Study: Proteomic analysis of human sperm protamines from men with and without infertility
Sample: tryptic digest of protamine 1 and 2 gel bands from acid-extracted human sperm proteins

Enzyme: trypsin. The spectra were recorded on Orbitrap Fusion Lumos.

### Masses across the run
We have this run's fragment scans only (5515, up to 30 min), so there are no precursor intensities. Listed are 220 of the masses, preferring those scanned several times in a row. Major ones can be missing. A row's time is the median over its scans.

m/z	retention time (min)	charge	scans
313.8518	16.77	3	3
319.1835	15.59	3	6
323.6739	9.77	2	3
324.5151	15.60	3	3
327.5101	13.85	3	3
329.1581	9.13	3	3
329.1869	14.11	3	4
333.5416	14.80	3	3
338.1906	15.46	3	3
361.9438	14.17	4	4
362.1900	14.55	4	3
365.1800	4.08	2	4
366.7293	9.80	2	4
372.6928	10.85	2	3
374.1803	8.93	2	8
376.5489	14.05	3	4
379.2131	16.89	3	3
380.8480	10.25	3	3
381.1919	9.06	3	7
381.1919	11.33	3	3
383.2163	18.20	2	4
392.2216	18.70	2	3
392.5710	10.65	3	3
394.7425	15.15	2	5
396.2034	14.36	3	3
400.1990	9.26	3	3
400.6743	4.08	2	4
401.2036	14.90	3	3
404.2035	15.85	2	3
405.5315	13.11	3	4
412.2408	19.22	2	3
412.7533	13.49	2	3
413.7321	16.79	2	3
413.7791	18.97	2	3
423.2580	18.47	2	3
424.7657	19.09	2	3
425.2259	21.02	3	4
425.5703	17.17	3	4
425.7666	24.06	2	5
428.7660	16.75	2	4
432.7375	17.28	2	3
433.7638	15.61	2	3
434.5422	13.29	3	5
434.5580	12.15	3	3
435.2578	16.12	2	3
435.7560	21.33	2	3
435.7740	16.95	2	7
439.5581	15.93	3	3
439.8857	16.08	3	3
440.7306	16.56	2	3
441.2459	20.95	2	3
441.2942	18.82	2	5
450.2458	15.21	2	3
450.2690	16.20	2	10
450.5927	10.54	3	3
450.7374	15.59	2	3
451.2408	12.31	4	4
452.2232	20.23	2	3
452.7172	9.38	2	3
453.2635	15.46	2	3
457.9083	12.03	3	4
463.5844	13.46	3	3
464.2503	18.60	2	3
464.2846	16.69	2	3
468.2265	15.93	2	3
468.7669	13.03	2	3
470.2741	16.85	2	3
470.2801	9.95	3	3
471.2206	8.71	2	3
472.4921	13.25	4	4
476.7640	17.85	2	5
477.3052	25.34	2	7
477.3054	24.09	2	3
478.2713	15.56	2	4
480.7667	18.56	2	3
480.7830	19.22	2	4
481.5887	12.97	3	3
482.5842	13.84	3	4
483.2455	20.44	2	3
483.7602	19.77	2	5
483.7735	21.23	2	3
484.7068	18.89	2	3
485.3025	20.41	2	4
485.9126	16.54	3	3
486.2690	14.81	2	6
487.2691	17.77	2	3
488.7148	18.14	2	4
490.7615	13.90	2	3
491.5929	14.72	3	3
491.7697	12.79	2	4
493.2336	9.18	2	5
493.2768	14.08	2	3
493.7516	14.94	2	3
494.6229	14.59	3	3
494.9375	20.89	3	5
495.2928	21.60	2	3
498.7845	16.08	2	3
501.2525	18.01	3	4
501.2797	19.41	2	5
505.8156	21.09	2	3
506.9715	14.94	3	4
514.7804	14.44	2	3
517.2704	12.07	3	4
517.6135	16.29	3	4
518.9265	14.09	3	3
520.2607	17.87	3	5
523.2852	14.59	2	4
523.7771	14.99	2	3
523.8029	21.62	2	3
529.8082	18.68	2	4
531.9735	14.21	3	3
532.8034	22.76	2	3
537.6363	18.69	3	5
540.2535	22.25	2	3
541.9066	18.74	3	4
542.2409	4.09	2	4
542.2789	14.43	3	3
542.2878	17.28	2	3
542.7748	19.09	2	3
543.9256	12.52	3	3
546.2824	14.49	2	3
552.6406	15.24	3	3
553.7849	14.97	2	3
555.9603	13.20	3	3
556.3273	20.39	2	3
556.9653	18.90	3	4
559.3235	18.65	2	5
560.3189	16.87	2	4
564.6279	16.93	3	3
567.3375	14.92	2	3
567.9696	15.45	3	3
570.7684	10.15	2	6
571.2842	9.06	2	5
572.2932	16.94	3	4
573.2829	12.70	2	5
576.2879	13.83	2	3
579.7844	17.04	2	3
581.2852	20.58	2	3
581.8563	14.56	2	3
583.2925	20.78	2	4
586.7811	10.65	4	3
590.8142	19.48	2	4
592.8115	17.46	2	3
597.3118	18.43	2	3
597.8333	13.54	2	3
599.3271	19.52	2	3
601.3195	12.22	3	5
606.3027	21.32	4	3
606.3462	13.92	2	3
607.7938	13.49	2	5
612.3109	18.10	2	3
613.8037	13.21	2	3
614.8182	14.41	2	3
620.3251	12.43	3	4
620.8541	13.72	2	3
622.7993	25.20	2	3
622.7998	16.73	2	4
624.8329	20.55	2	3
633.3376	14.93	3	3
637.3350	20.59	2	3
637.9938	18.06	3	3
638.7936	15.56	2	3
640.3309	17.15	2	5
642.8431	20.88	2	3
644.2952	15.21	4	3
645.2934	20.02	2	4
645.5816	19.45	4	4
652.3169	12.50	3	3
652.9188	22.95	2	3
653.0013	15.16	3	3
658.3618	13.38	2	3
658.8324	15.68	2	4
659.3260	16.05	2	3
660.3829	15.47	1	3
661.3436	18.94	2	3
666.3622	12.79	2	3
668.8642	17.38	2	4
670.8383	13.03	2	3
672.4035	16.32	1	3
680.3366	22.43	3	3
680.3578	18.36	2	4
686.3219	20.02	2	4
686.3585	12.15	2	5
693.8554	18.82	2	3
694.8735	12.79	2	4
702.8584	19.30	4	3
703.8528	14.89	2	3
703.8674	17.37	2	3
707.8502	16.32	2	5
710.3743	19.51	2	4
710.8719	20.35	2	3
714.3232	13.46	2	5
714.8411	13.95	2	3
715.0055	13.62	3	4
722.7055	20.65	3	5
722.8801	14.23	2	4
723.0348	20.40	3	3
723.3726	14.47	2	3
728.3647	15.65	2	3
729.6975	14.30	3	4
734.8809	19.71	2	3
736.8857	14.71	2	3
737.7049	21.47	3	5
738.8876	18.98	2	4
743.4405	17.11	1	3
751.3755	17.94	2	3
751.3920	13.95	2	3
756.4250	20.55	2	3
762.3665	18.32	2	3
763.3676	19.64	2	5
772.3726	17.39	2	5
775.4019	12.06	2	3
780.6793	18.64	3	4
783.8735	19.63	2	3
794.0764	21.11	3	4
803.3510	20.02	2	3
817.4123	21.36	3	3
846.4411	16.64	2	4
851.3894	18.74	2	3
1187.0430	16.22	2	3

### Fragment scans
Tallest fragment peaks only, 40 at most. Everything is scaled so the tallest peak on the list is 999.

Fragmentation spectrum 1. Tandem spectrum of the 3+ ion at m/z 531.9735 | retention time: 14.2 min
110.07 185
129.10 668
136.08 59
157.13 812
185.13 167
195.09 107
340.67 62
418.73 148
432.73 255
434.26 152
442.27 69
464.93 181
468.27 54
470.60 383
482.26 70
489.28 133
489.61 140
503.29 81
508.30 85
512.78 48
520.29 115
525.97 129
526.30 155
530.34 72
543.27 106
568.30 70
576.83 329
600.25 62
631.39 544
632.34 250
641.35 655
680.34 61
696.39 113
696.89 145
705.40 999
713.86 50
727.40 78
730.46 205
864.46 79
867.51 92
Proposed sequence: AIKELGDHVTNLRK - 99%
Protein: Ferritin heavy chain (FTH1, P02794)
Assignments: 705.40 (y12(2+)), 157.13 (a2), 129.10 (y1-H2O), 641.35 (y11(2+)), 631.39 (y5), 470.60 (y12(3+)), 576.83 (y10(2+)), 432.73 (b8(2+)), 632.34 (y11-H2O(2+)), 730.46 (y6), 110.07 (Imm-H), 185.13 (b2), 526.30 (precursor-H2O(3+) M+1), 434.26 (y7(2+)), 696.89 (y12-NH3(2+)), 525.97 (precursor-H2O(3+)), 520.29 (y9(2+)), 696.39 (y12-H2O(2+)), 867.51 (y7), 508.30 (y13(3+)), 864.46 (b8), 727.40 (b7), 530.34 (y4), 482.26 (b9(2+)), 442.27 (b4)

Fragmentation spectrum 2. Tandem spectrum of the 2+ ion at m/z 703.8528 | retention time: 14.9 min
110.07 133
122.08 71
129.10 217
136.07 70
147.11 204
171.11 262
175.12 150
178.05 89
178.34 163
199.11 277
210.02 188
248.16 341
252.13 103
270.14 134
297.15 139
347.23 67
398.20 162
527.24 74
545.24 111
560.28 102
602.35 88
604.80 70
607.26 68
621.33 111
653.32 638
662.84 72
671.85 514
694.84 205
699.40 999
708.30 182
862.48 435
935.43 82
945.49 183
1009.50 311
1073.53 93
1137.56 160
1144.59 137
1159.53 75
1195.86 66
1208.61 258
Proposed sequence: TPAQM[+15.9949]YPGPTVTK - 99%
Protein: IQ domain-containing protein N (IQCN, Q9H0B3)
Assignments: 699.40 (y7), 653.32 (y12(2+)), 671.85 (precursor-CH4SO(2+)), 862.48 (y8), 248.16 (y2), 1009.50 (y9), 199.11 (b2), 171.11 (a2), 1208.61 (y11), 129.10 (y1-H2O), 694.84 (precursor-H2O(2+)), 147.11 (y1), 708.30 (b6), 398.20 (b4), 1137.56 (y10), 297.15 (int. PAQ), 1144.59 (y11-CH4SO), 270.14 (b3), 545.24 (b5), 621.33 (y12-CH4SO(2+)), 252.13 (b3-H2O), 560.28 (y10-H2O(2+)), 602.35 (y6), 1159.53 (b11), 527.24 (b5-H2O), 136.07 (Imm-Y), 604.80 (y11(2+)), 347.23 (y3)

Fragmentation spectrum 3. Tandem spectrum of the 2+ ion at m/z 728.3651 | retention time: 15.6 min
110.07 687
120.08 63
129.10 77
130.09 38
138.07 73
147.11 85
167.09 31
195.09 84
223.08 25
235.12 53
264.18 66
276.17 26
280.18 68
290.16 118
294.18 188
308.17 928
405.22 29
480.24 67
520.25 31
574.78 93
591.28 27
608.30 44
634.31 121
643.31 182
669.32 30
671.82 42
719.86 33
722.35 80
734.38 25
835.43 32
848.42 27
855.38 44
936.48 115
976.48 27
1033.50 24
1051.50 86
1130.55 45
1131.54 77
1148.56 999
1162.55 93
Proposed sequence: LGHPDTLNQGEFK - 99%
Protein: Protein S100-A9 (S100A9, P06702)
Assignments: 1148.56 (y10), 308.17 (b3), 110.07 (Imm-H), 294.18 (y2), 643.31 (y11(2+)), 634.31 (y11-H2O(2+)), 290.16 (b3-H2O), 936.48 (y8), 574.78 (y10(2+)), 1162.55 (b11), 1051.50 (y9), 147.11 (y1), 195.09 (int. GH), 722.35 (y6), 1131.54 (y10-NH3), 129.10 (y1-H2O), 280.18 (a3), 480.24 (y4), 120.08 (Imm-F), 235.12 (int. HP), 1130.55 (y10-H2O), 608.30 (y5), 671.82 (y12(2+)), 130.09 (y1-NH3), 719.86 (precursor-NH3(2+)), 835.43 (y7), 167.09 (int. GH-CO), 520.25 (b5), 669.32 (int. PDTLNQ), 848.42 (b8), 976.48 (b9), 591.28 (y5-NH3), 276.17 (y2-H2O), 734.38 (b7), 1033.50 (b10)

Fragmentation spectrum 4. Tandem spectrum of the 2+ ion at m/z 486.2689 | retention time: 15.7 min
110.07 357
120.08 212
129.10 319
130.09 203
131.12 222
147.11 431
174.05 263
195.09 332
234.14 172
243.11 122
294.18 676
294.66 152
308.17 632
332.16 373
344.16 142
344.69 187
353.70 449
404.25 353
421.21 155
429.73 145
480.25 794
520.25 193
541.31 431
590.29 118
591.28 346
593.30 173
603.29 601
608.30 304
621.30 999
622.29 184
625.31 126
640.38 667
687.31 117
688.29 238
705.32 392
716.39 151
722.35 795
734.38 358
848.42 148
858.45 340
Proposed sequence: LW[+31.9898]VHGLSK - 90%
Protein: Semenogelin-1 (SEMG1, P04279) (or a close relative)
Assignments: 640.38 (y6), 308.17 (int. HGL), 147.11 (y1), 541.31 (y5), 332.16 (b2), 110.07 (Imm-H), 404.25 (y4), 858.45 (y7), 129.10 (y1-H2O), 130.09 (y1-NH3), 234.14 (y2), 421.21 (y7-NH3(2+)), 429.73 (y7(2+)), 625.31 (b5)

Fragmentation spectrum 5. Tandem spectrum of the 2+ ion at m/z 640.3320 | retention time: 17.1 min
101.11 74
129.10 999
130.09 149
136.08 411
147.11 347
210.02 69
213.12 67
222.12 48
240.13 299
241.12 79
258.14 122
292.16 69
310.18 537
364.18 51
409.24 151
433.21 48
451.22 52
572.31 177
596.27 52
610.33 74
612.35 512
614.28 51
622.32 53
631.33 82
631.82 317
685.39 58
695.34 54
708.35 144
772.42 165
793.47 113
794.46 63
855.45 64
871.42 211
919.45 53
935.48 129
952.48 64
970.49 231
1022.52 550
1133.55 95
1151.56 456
Proposed sequence: KESYSIYVYK - 99%
Protein: Histone H2B type 3-B (H2BC26, Q8N257) (or a close relative)
Assignments: 129.10 (y1-H2O), 1022.52 (y8), 310.18 (y2), 1151.56 (y9), 136.08 (Imm-Y), 147.11 (y1), 631.82 (precursor-NH3(2+)), 240.13 (b2-H2O), 970.49 (b8), 871.42 (b7), 572.31 (y4), 772.42 (y6), 409.24 (y3), 130.09 (y1-NH3), 708.35 (b6), 935.48 (y7), 258.14 (b2), 1133.55 (b9), 631.33 (precursor-H2O(2+)), 241.12 (b2-NH3), 101.11 (a1), 292.16 (y2-H2O), 952.48 (b8-H2O), 685.39 (y5), 451.22 (int. SYSI), 364.18 (int. YSI)

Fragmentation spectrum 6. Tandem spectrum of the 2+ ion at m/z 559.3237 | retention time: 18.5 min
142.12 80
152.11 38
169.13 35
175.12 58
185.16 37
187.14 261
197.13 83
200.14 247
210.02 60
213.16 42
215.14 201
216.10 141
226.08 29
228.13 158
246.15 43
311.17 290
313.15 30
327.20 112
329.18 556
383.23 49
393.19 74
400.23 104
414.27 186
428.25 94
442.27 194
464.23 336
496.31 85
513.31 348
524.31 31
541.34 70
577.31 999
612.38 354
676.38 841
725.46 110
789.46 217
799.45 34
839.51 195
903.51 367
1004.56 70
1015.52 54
Proposed sequence: LTNLVIAM[+15.9949]AR - 99%
Protein: A-kinase anchor protein 3 (AKAP3, O75969)
Assignments: 577.31 (y5), 676.38 (y6), 329.18 (b3), 903.51 (y8), 612.38 (y6-CH4SO), 513.31 (y5-CH4SO), 464.23 (y4), 311.17 (b3-H2O), 187.14 (a2), 200.14 (int. NL-CO), 789.46 (y7), 215.14 (b2), 839.51 (y8-CH4SO), 442.27 (b4), 414.27 (a4), 228.13 (int. NL), 216.10 (int. TN), 327.20 (int. NLV), 725.46 (y7-CH4SO), 400.23 (y4-CH4SO), 428.25 (int. TNLV), 197.13 (b2-H2O), 393.19 (y3), 1004.56 (y9), 541.34 (b5), 175.12 (y1), 246.15 (y2), 213.16 (int. LV), 185.16 (int. LV-CO), 524.31 (b5-NH3)

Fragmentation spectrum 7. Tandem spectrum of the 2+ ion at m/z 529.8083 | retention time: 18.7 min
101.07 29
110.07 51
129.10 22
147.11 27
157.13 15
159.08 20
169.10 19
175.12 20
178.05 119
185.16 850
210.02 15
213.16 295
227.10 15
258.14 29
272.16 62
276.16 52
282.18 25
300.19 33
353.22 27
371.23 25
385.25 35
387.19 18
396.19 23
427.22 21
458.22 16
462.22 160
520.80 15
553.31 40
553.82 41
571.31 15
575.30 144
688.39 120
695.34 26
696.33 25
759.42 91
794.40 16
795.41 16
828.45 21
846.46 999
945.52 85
Proposed sequence: LVSALIGEEK - 99%
Protein: A-kinase anchor protein 4 (AKAP4, Q5JQC9)
Assignments: 846.46 (y8), 185.16 (a2), 213.16 (b2), 462.22 (y4), 575.30 (y5), 688.39 (y6), 759.42 (y7), 945.52 (y9), 272.16 (int. SAL), 276.16 (y2), 385.25 (int. SALI), 300.19 (b3), 258.14 (y2-H2O), 353.22 (b4-H2O), 147.11 (y1), 282.18 (b3-H2O), 371.23 (b4), 129.10 (y1-H2O), 828.45 (y8-H2O), 159.08 (int. SA), 387.19 (y3-H2O), 520.80 (precursor-H2O(2+))

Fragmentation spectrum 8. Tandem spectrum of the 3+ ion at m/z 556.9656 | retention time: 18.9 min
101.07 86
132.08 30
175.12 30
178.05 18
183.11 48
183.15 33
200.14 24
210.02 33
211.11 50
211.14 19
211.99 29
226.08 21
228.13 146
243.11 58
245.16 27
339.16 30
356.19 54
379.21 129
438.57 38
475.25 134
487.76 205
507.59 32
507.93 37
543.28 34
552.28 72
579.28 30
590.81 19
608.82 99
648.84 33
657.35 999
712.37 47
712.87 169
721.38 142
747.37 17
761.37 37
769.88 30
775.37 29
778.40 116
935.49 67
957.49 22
Proposed sequence: INQPIEPLNRDFGR - 99%
Protein: Cilia- and flagella-associated protein 90 (CFAP90, A4QMS7)
Assignments: 657.35 (y11(2+)), 487.76 (y8(2+)), 712.87 (y12-NH3(2+)), 228.13 (b2), 721.38 (y12(2+)), 379.21 (y3), 778.40 (y13(2+)), 608.82 (y10(2+)), 101.07 (Imm-Q), 552.28 (y9(2+)), 243.11 (int. NQ), 356.19 (b3), 211.11 (b2-NH3), 712.37 (y12-H2O(2+)), 438.57 (y11(3+)), 543.28 (y9-H2O(2+)), 648.84 (y11-NH3(2+)), 183.15 (int. PI-CO), 339.16 (b3-NH3), 175.12 (y1), 769.88 (y13-NH3(2+)), 200.14 (a2), 957.49 (y8-NH3), 211.14 (int. PI)

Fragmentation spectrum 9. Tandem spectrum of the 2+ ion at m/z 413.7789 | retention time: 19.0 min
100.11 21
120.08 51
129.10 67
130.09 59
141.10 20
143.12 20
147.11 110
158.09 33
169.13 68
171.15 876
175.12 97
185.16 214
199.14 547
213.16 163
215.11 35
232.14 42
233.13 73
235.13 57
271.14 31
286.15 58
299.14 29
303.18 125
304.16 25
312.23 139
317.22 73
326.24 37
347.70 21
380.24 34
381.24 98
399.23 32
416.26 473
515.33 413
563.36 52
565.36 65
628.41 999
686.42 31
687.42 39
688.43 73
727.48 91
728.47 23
Proposed sequence: VVLVLAGR - 99%
Protein: Large ribosomal subunit protein eL27 (RPL27, P61353)
Assignments: 628.41 (y6), 171.15 (a2), 199.14 (b2), 416.26 (y4), 515.33 (y5), 185.16 (int. VL-CO), 213.16 (int. VL), 312.23 (b3), 303.18 (y3), 175.12 (y1), 727.48 (y7), 286.15 (y3-NH3), 232.14 (y2), 326.24 (int. LVL), 215.11 (y2-NH3), 158.09 (y1-NH3), 399.23 (y4-NH3)

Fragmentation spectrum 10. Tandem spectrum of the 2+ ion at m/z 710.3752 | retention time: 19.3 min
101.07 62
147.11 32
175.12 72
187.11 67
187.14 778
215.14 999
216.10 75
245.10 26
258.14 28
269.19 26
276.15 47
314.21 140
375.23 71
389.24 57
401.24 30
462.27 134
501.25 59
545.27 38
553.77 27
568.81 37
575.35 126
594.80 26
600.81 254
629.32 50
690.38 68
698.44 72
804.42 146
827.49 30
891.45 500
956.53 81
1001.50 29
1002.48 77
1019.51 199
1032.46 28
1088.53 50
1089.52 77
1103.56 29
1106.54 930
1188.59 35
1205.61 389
Proposed sequence: TLVSQSNDLSSLR - 99%
Protein: Sperm acrosome-associated protein 9 (SPACA9, Q96E40)
Assignments: 215.14 (b2), 1106.54 (y10), 187.14 (a2), 891.45 (y8), 1205.61 (y11), 1019.51 (y9), 804.42 (y7), 314.21 (b3), 462.27 (y4), 575.35 (y5), 1002.48 (y9-NH3), 1089.52 (y10-NH3), 216.10 (int. SQ), 175.12 (y1), 375.23 (y3), 690.38 (y6), 187.11 (int. VS), 101.07 (Imm-Q), 501.25 (y9-H2O(2+)), 1088.53 (y10-H2O), 545.27 (y10-NH3(2+)), 1188.59 (y11-NH3), 401.24 (b4), 1001.50 (y9-H2O), 553.77 (y10(2+)), 594.80 (y11-NH3(2+))

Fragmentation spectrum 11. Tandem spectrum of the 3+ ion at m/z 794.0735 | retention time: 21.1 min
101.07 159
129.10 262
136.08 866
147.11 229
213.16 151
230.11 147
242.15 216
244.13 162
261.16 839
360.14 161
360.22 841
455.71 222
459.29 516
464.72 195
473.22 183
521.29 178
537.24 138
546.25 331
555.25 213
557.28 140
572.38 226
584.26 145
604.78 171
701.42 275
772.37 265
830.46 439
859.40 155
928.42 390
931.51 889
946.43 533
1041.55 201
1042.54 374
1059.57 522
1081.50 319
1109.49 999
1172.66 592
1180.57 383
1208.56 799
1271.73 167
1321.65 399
Proposed sequence: GRTQGGSQSSYVLQTEELVVNK - 99%
Protein: Semenogelin-2 (SEMG2, Q02383)
Assignments: 1109.49 (b11), 931.51 (y8), 136.08 (Imm-Y), 360.22 (y3), 261.16 (y2), 1208.56 (b12), 1172.66 (y10), 946.43 (b10), 1059.57 (y9), 459.29 (y4), 830.46 (y7), 1321.65 (b13), 928.42 (b10-H2O), 1180.57 (a12), 1042.54 (y9-NH3), 546.25 (b11-H2O(2+)), 1081.50 (a11), 701.42 (y6), 772.37 (b8), 129.10 (y1-H2O), 147.11 (y1), 572.38 (y5), 242.15 (int. LQ), 555.25 (b11(2+)), 1041.55 (y9-H2O), 464.72 (b10-H2O(2+)), 473.22 (int. TEEL), 521.29 (y9-H2O(2+)), 604.78 (b12(2+)), 1271.73 (y11), 244.13 (y2-NH3), 360.14 (int. TEE), 101.07 (Imm-Q), 859.40 (b9), 213.16 (int. VL), 230.11 (int. TQ), 557.28 (b6)

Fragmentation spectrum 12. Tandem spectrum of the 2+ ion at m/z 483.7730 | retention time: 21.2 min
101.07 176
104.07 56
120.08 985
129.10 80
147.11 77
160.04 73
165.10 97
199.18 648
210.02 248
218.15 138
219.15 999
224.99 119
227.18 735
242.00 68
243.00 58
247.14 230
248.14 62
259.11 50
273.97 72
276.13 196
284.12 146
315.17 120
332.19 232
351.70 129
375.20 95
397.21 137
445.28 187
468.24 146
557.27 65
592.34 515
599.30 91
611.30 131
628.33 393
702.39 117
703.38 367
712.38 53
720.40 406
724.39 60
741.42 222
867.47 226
Proposed sequence: VFQFLNAK - 99%
Protein: Large ribosomal subunit protein eL24 (RPL24, P83731)
Assignments: 219.15 (a2), 120.08 (Imm-F), 592.34 (y5), 720.40 (y6), 703.38 (y6-NH3), 332.19 (y3), 247.14 (b2), 867.47 (y7), 276.13 (int. FQ), 445.28 (y4), 101.07 (Imm-Q), 218.15 (y2), 315.17 (y3-NH3), 375.20 (b3), 129.10 (y1-H2O), 147.11 (y1)

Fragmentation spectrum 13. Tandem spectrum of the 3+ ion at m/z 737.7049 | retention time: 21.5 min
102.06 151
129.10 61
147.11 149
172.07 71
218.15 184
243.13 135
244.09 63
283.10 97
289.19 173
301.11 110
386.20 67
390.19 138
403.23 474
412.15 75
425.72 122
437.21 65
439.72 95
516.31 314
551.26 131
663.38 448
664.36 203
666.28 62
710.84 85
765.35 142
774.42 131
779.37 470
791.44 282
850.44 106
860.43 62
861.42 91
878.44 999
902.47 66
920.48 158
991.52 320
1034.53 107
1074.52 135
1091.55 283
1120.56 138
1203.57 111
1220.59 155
Proposed sequence: LGEHNIDVLEGNEQFINAAK - 99%
Protein: Trypsin (P00761, Sus scrofa), a common contaminant
Assignments: 878.44 (b8), 403.23 (y4), 779.37 (b7), 663.38 (y6), 991.52 (b9), 516.31 (y5), 1091.55 (y10), 791.44 (y7), 218.15 (y2), 289.19 (y3), 920.48 (y8), 1220.59 (y11), 102.06 (Imm-E), 147.11 (y1), 390.19 (b7(2+)), 1120.56 (b10), 243.13 (int. LE), 1074.52 (y10-NH3), 551.26 (b5), 774.42 (y7-NH3), 1203.57 (y11-NH3), 301.11 (int. EGN), 1034.53 (y9), 850.44 (a8), 283.10 (int. EGN-H2O), 439.72 (b8(2+)), 861.42 (b8-NH3), 710.84 (b13(2+)), 172.07 (int. GN), 386.20 (y4-NH3), 902.47 (y8-H2O), 437.21 (b4), 244.09 (int. NE), 860.43 (b8-H2O), 129.10 (y1-H2O)

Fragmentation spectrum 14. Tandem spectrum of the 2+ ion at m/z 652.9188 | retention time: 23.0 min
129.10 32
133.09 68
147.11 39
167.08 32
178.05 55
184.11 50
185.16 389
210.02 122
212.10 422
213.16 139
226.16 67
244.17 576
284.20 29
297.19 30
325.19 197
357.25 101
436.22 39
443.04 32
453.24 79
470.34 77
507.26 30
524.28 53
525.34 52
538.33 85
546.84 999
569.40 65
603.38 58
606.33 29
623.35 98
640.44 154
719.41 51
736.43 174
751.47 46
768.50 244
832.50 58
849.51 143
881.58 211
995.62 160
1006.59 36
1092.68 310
Proposed sequence: VLPNIQAVLLPK - 99%
Protein: Histone H2A type 1-A (H2AC1, Q96QV6) (or a close relative)
Assignments: 546.84 (y10(2+)), 244.17 (y2), 212.10 (int. PN), 185.16 (a2), 1092.68 (y10), 768.50 (y7), 881.58 (y8), 325.19 (int. LPN), 736.43 (b7), 995.62 (y9), 640.44 (y6), 213.16 (b2), 357.25 (y3), 623.35 (int. PNIQAV), 538.33 (y10-NH3(2+)), 453.24 (int. PNIQ), 470.34 (y4), 226.16 (y2-H2O), 569.40 (y5), 603.38 (y11(2+)), 524.28 (int. PNIQA), 719.41 (b7-NH3), 184.11 (int. PN-CO), 751.47 (y7-NH3), 147.11 (y1), 129.10 (y1-H2O), 284.20 (int. AVL)

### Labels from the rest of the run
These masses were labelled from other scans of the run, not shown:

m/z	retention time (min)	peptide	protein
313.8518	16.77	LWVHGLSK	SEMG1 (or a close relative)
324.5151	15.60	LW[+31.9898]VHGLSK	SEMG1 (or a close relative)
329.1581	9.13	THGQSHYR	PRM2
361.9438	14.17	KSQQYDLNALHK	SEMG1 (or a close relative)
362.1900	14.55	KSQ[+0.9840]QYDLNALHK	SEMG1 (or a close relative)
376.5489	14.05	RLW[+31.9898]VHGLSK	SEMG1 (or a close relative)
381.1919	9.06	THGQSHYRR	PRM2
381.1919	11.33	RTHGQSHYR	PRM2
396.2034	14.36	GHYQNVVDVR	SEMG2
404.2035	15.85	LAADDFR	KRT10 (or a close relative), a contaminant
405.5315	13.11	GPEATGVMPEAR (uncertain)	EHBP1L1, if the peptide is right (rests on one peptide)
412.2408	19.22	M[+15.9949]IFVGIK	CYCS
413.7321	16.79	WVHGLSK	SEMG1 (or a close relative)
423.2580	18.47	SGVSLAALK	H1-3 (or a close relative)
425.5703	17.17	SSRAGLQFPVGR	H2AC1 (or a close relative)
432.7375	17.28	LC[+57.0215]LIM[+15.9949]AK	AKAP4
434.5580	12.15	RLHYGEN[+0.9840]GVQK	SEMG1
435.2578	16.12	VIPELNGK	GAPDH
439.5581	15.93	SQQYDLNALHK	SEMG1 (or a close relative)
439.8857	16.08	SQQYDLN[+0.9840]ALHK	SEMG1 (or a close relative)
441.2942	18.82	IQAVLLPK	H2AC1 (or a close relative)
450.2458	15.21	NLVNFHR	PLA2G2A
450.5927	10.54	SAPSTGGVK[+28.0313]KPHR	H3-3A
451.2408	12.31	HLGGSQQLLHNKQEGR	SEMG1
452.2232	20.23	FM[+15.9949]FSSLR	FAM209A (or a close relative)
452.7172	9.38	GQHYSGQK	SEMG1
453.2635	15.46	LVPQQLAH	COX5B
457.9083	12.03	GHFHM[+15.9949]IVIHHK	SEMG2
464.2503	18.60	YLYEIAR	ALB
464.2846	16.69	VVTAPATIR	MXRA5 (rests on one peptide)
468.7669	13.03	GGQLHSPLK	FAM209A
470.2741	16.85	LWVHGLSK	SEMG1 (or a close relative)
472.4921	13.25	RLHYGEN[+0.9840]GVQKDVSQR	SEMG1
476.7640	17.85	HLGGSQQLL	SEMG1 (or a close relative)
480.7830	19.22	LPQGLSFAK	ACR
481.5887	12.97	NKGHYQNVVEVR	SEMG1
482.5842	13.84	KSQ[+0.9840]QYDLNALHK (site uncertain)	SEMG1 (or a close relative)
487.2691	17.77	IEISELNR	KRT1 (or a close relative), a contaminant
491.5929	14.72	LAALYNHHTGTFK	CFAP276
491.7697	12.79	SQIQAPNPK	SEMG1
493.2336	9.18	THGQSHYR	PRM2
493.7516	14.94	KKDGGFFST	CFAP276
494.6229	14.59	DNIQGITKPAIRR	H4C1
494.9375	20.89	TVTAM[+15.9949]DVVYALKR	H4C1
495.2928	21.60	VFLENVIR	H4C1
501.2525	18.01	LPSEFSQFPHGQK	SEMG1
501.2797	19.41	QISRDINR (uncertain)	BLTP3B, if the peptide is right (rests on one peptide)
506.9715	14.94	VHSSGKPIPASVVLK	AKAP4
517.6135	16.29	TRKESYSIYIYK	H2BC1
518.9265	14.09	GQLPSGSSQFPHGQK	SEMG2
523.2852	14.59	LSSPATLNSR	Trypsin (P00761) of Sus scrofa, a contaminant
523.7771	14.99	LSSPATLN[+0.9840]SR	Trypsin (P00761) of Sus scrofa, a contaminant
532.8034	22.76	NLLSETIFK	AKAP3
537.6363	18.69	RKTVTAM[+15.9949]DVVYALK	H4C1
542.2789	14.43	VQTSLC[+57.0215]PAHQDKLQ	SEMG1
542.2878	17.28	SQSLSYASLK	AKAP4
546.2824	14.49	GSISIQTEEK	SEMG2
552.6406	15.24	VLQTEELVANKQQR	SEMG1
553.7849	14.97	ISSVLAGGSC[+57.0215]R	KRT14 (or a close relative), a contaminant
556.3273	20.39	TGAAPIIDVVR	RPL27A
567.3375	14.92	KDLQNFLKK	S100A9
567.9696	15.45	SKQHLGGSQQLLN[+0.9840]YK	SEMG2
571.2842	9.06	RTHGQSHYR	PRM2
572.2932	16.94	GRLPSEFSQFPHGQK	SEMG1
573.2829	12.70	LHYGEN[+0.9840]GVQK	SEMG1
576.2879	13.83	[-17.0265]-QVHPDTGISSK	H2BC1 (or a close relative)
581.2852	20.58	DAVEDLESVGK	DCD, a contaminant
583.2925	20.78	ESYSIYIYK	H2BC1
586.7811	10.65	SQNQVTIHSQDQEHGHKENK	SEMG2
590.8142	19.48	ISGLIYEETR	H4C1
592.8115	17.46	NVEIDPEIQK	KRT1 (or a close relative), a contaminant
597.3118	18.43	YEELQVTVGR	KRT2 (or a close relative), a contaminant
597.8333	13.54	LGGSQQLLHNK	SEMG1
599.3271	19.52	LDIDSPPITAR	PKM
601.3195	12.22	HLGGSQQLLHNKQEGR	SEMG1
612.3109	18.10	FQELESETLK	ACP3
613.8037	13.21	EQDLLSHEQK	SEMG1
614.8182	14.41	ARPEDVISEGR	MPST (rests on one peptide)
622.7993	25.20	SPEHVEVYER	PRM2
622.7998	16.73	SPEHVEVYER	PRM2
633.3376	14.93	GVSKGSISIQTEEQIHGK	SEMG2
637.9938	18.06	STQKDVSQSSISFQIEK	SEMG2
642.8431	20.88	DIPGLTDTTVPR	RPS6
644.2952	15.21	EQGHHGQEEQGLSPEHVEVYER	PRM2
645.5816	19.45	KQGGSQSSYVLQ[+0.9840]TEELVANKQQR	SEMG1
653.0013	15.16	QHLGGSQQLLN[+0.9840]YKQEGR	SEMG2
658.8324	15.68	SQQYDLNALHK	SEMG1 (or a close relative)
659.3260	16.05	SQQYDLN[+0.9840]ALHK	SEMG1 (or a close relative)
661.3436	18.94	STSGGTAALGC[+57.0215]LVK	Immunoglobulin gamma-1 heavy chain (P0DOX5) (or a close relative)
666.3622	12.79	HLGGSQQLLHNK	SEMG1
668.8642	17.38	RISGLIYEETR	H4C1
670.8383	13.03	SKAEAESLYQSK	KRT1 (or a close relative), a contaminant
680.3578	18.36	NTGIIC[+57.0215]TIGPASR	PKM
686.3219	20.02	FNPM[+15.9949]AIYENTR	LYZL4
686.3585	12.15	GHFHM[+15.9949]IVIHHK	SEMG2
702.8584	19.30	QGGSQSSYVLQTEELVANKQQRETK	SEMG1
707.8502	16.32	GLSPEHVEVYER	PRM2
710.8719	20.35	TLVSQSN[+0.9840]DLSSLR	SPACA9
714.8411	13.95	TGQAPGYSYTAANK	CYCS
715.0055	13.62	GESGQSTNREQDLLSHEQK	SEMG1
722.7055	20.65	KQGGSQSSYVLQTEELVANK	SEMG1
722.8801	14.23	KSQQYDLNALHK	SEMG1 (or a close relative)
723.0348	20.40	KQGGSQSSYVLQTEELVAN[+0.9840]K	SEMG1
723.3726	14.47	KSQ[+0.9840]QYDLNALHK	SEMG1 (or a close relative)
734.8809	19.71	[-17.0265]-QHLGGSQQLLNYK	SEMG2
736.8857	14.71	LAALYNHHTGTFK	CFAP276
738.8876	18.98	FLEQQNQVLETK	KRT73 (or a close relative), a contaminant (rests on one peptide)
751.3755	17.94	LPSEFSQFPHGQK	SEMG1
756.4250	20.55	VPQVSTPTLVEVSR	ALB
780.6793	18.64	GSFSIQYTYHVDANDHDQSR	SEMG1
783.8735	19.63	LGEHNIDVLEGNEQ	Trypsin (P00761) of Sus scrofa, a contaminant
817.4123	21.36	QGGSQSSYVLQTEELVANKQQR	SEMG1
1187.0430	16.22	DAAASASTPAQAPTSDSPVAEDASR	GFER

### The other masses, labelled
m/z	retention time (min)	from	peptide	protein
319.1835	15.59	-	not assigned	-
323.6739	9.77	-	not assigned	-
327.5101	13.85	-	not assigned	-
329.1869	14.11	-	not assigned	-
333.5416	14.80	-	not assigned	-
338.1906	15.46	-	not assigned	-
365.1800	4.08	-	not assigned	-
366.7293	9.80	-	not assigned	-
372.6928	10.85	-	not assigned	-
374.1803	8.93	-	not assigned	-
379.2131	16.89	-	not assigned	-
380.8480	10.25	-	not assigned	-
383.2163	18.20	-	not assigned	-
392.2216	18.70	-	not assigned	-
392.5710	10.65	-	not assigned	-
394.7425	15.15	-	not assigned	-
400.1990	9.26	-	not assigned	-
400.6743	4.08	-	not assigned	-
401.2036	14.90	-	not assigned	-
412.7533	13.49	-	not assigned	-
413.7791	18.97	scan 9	VVLVLAGR	RPL27
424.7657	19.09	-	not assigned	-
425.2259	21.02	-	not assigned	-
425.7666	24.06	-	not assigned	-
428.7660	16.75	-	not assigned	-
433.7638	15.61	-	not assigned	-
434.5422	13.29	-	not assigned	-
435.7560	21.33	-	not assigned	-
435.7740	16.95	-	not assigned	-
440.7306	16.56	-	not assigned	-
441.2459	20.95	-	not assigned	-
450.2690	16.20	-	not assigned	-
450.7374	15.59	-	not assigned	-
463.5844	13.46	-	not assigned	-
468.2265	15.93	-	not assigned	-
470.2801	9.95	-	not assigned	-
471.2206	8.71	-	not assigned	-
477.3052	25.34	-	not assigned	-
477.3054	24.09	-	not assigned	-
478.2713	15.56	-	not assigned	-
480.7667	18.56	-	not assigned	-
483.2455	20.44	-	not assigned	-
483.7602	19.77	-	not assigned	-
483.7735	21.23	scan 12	VFQFLNAK	RPL24
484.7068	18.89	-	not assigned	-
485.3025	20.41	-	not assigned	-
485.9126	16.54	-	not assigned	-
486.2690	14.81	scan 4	LW[+31.9898]VHGLSK	SEMG1 (or a close relative)
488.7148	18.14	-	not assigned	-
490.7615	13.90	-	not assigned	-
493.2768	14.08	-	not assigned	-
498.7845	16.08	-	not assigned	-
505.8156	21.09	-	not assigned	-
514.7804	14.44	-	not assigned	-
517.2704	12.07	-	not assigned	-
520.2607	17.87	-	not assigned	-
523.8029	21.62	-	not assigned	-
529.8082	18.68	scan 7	LVSALIGEEK	AKAP4
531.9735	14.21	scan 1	AIKELGDHVTNLRK	FTH1
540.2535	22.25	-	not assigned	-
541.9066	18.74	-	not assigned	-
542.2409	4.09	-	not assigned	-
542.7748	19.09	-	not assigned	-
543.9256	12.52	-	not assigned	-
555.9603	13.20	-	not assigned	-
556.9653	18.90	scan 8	INQPIEPLNRDFGR	CFAP90
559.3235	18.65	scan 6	LTNLVIAM[+15.9949]AR	AKAP3
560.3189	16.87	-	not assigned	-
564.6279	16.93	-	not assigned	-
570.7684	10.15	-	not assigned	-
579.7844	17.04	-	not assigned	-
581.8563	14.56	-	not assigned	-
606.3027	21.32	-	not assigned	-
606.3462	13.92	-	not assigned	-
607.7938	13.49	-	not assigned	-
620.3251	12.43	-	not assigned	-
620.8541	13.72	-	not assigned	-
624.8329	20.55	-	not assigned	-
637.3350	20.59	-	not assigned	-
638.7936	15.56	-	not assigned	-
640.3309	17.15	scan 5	KESYSIYVYK	H2BC26 (or a close relative)
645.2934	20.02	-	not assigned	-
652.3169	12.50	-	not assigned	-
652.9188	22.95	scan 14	VLPNIQAVLLPK	H2AC1 (or a close relative)
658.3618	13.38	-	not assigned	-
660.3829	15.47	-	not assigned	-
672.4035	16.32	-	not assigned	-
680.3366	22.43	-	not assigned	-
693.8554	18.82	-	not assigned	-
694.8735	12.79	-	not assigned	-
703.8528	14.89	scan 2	TPAQM[+15.9949]YPGPTVTK	IQCN
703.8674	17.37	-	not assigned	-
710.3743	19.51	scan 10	TLVSQSNDLSSLR	SPACA9
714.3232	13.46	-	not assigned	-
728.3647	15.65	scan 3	LGHPDTLNQGEFK	S100A9
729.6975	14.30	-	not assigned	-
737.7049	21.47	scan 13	LGEHNIDVLEGNEQFINAAK	Trypsin (P00761) of Sus scrofa, a contaminant
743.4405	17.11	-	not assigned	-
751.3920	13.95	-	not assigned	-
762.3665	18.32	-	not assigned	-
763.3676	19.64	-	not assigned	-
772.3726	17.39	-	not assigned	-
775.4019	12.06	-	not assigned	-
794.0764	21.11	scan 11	GRTQGGSQSSYVLQTEELVVNK	SEMG2
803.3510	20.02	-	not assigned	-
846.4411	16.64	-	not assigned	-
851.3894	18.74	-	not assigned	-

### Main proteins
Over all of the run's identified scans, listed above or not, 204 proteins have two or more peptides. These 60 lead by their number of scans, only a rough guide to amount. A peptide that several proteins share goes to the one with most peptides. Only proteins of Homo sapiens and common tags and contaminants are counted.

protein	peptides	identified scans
Semenogelin-1 (SEMG1, P04279)	121	384
Semenogelin-2 (SEMG2, Q02383)	65	177
Histone H2A type 1-A (H2AC1, Q96QV6)	35	91
Protamine-2 (PRM2, P04554)	27	80
A-kinase anchor protein 4 (AKAP4, Q5JQC9)	36	66
Histone H4 (H4C1, P62805)	17	54
Trypsin (P00761, Sus scrofa), a common contaminant	16	54
Keratin, type II cytoskeletal 1 (KRT1, P04264), a common contaminant	32	52
Histone H2B type 1-A (H2BC1, Q96A08)	22	51
Albumin (ALB, P02768)	26	48
Keratin, type I cytoskeletal 10 (KRT10, P13645), a common contaminant	25	47
Keratin, type II cytoskeletal 2 epidermal (KRT2, P35908), a common contaminant	23	41
A-kinase anchor protein 3 (AKAP3, O75969)	18	35
Histone H1t (H1-6, P22492)	15	29
IQ domain-containing protein N (IQCN, Q9H0B3)	17	28
Protein S100-A9 (S100A9, P06702)	11	28
Histone H3.3 (H3-3A, P84243)	14	24
Isoform 3 of Calcium-binding tyrosine phosphorylation-regulated protein (CABYR, O75952-3)	14	24
Heat shock-related 70 kDa protein 2 (HSPA2, P54652)	14	23
Keratin, type I cytoskeletal 9 (KRT9, P35527), a common contaminant	12	22
Ferritin heavy chain (FTH1, P02794)	8	22
Keratin, type II cytoskeletal 5 (KRT5, P13647), a common contaminant	13	21
Phosphoglycerate kinase 2 (PGK2, P07205)	11	21
Cilia- and flagella-associated protein 276 (CFAP276, Q5T5A4)	9	18
Phospholipase A2, membrane associated (PLA2G2A, P14555)	11	16
Ciliary microtubule associated protein 1A (CIMAP1A, Q96PU9)	10	15
Ciliary microtubule associated protein 1B (CIMAP1B, A8MYP8)	10	15
Cytochrome c (CYCS, P99999)	10	15
Cytochrome c oxidase subunit 5B, mitochondrial (COX5B, P10606)	8	15
Cilia- and flagella-associated protein 90 (CFAP90, A4QMS7)	7	14
Keratin, type I cytoskeletal 14 (KRT14, P02533), a common contaminant	10	13
Phospholipid hydroperoxide glutathione peroxidase GPX4 (GPX4, P36969)	8	13
Prostatic acid phosphatase (ACP3, P15309)	7	12
Testis-specific H1 histone (H1-7, Q75WM6)	7	12
Sperm protein associated with the nucleus on the X chromosome B1 (SPANXB1, Q9NS25)	6	12
Isoaspartyl peptidase/L-asparaginase (ASRGL1, Q7L266)	8	11
Sperm axonemal maintenance protein CFAP97D1 (CFAP97D1, B2RV13)	7	11
Histone H2A.J (H2AJ, Q9BTM1) (or a close relative)	3	11
Histone H2A.Z (H2AZ1, P0C0S5) (or a close relative)	3	11
Small ribosomal subunit protein uS17 (RPS11, P62280)	9	10
Protein FAM209A (FAM209A, Q5JX71)	7	10
Acrosomal protein SP-10 (ACRV1, P26436)	5	10
Sperm-associated microtubule inner protein 10 (SPMIP10, Q6ZNM6)	5	10
Protein CFAP144P1 (CFAP144P1, Q6ZVS7)	5	10
Sperm acrosome-associated protein 9 (SPACA9, Q96E40)	4	10
Clusterin (CLU, P10909)	8	9
Endoplasmic reticulum chaperone BiP (HSPA5, P11021)	8	9
High mobility group protein B4 (HMGB4, Q8WW32)	7	9
Large ribosomal subunit protein eL13 (RPL13, P26373)	7	9
Alpha-ketoglutarate dehydrogenase component 4 (KGD4, P82909)	5	9
Cathelicidin antimicrobial peptide (CAMP, P49913)	5	9
Large ribosomal subunit protein uL15 (RPL27A, P46776)	5	9
Calmodulin-1 (CALM1, P0DP23)	4	9
Ubiquitin-ribosomal protein eS31 fusion protein (RPS27A, P62979) (or a close relative)	4	9
Tubulin beta-4B chain (TUBB4B, P68371)	7	8
Keratin, type II cytoskeletal 6A (KRT6A, P02538), a common contaminant	7	8
Endoplasmin (HSP90B1, P14625)	6	8
Small ribosomal subunit protein uS15 (RPS13, P62277)	5	8
Large ribosomal subunit protein eL27 (RPL27, P61353)	5	8
Pyruvate kinase PKM (PKM, P14618)	5	8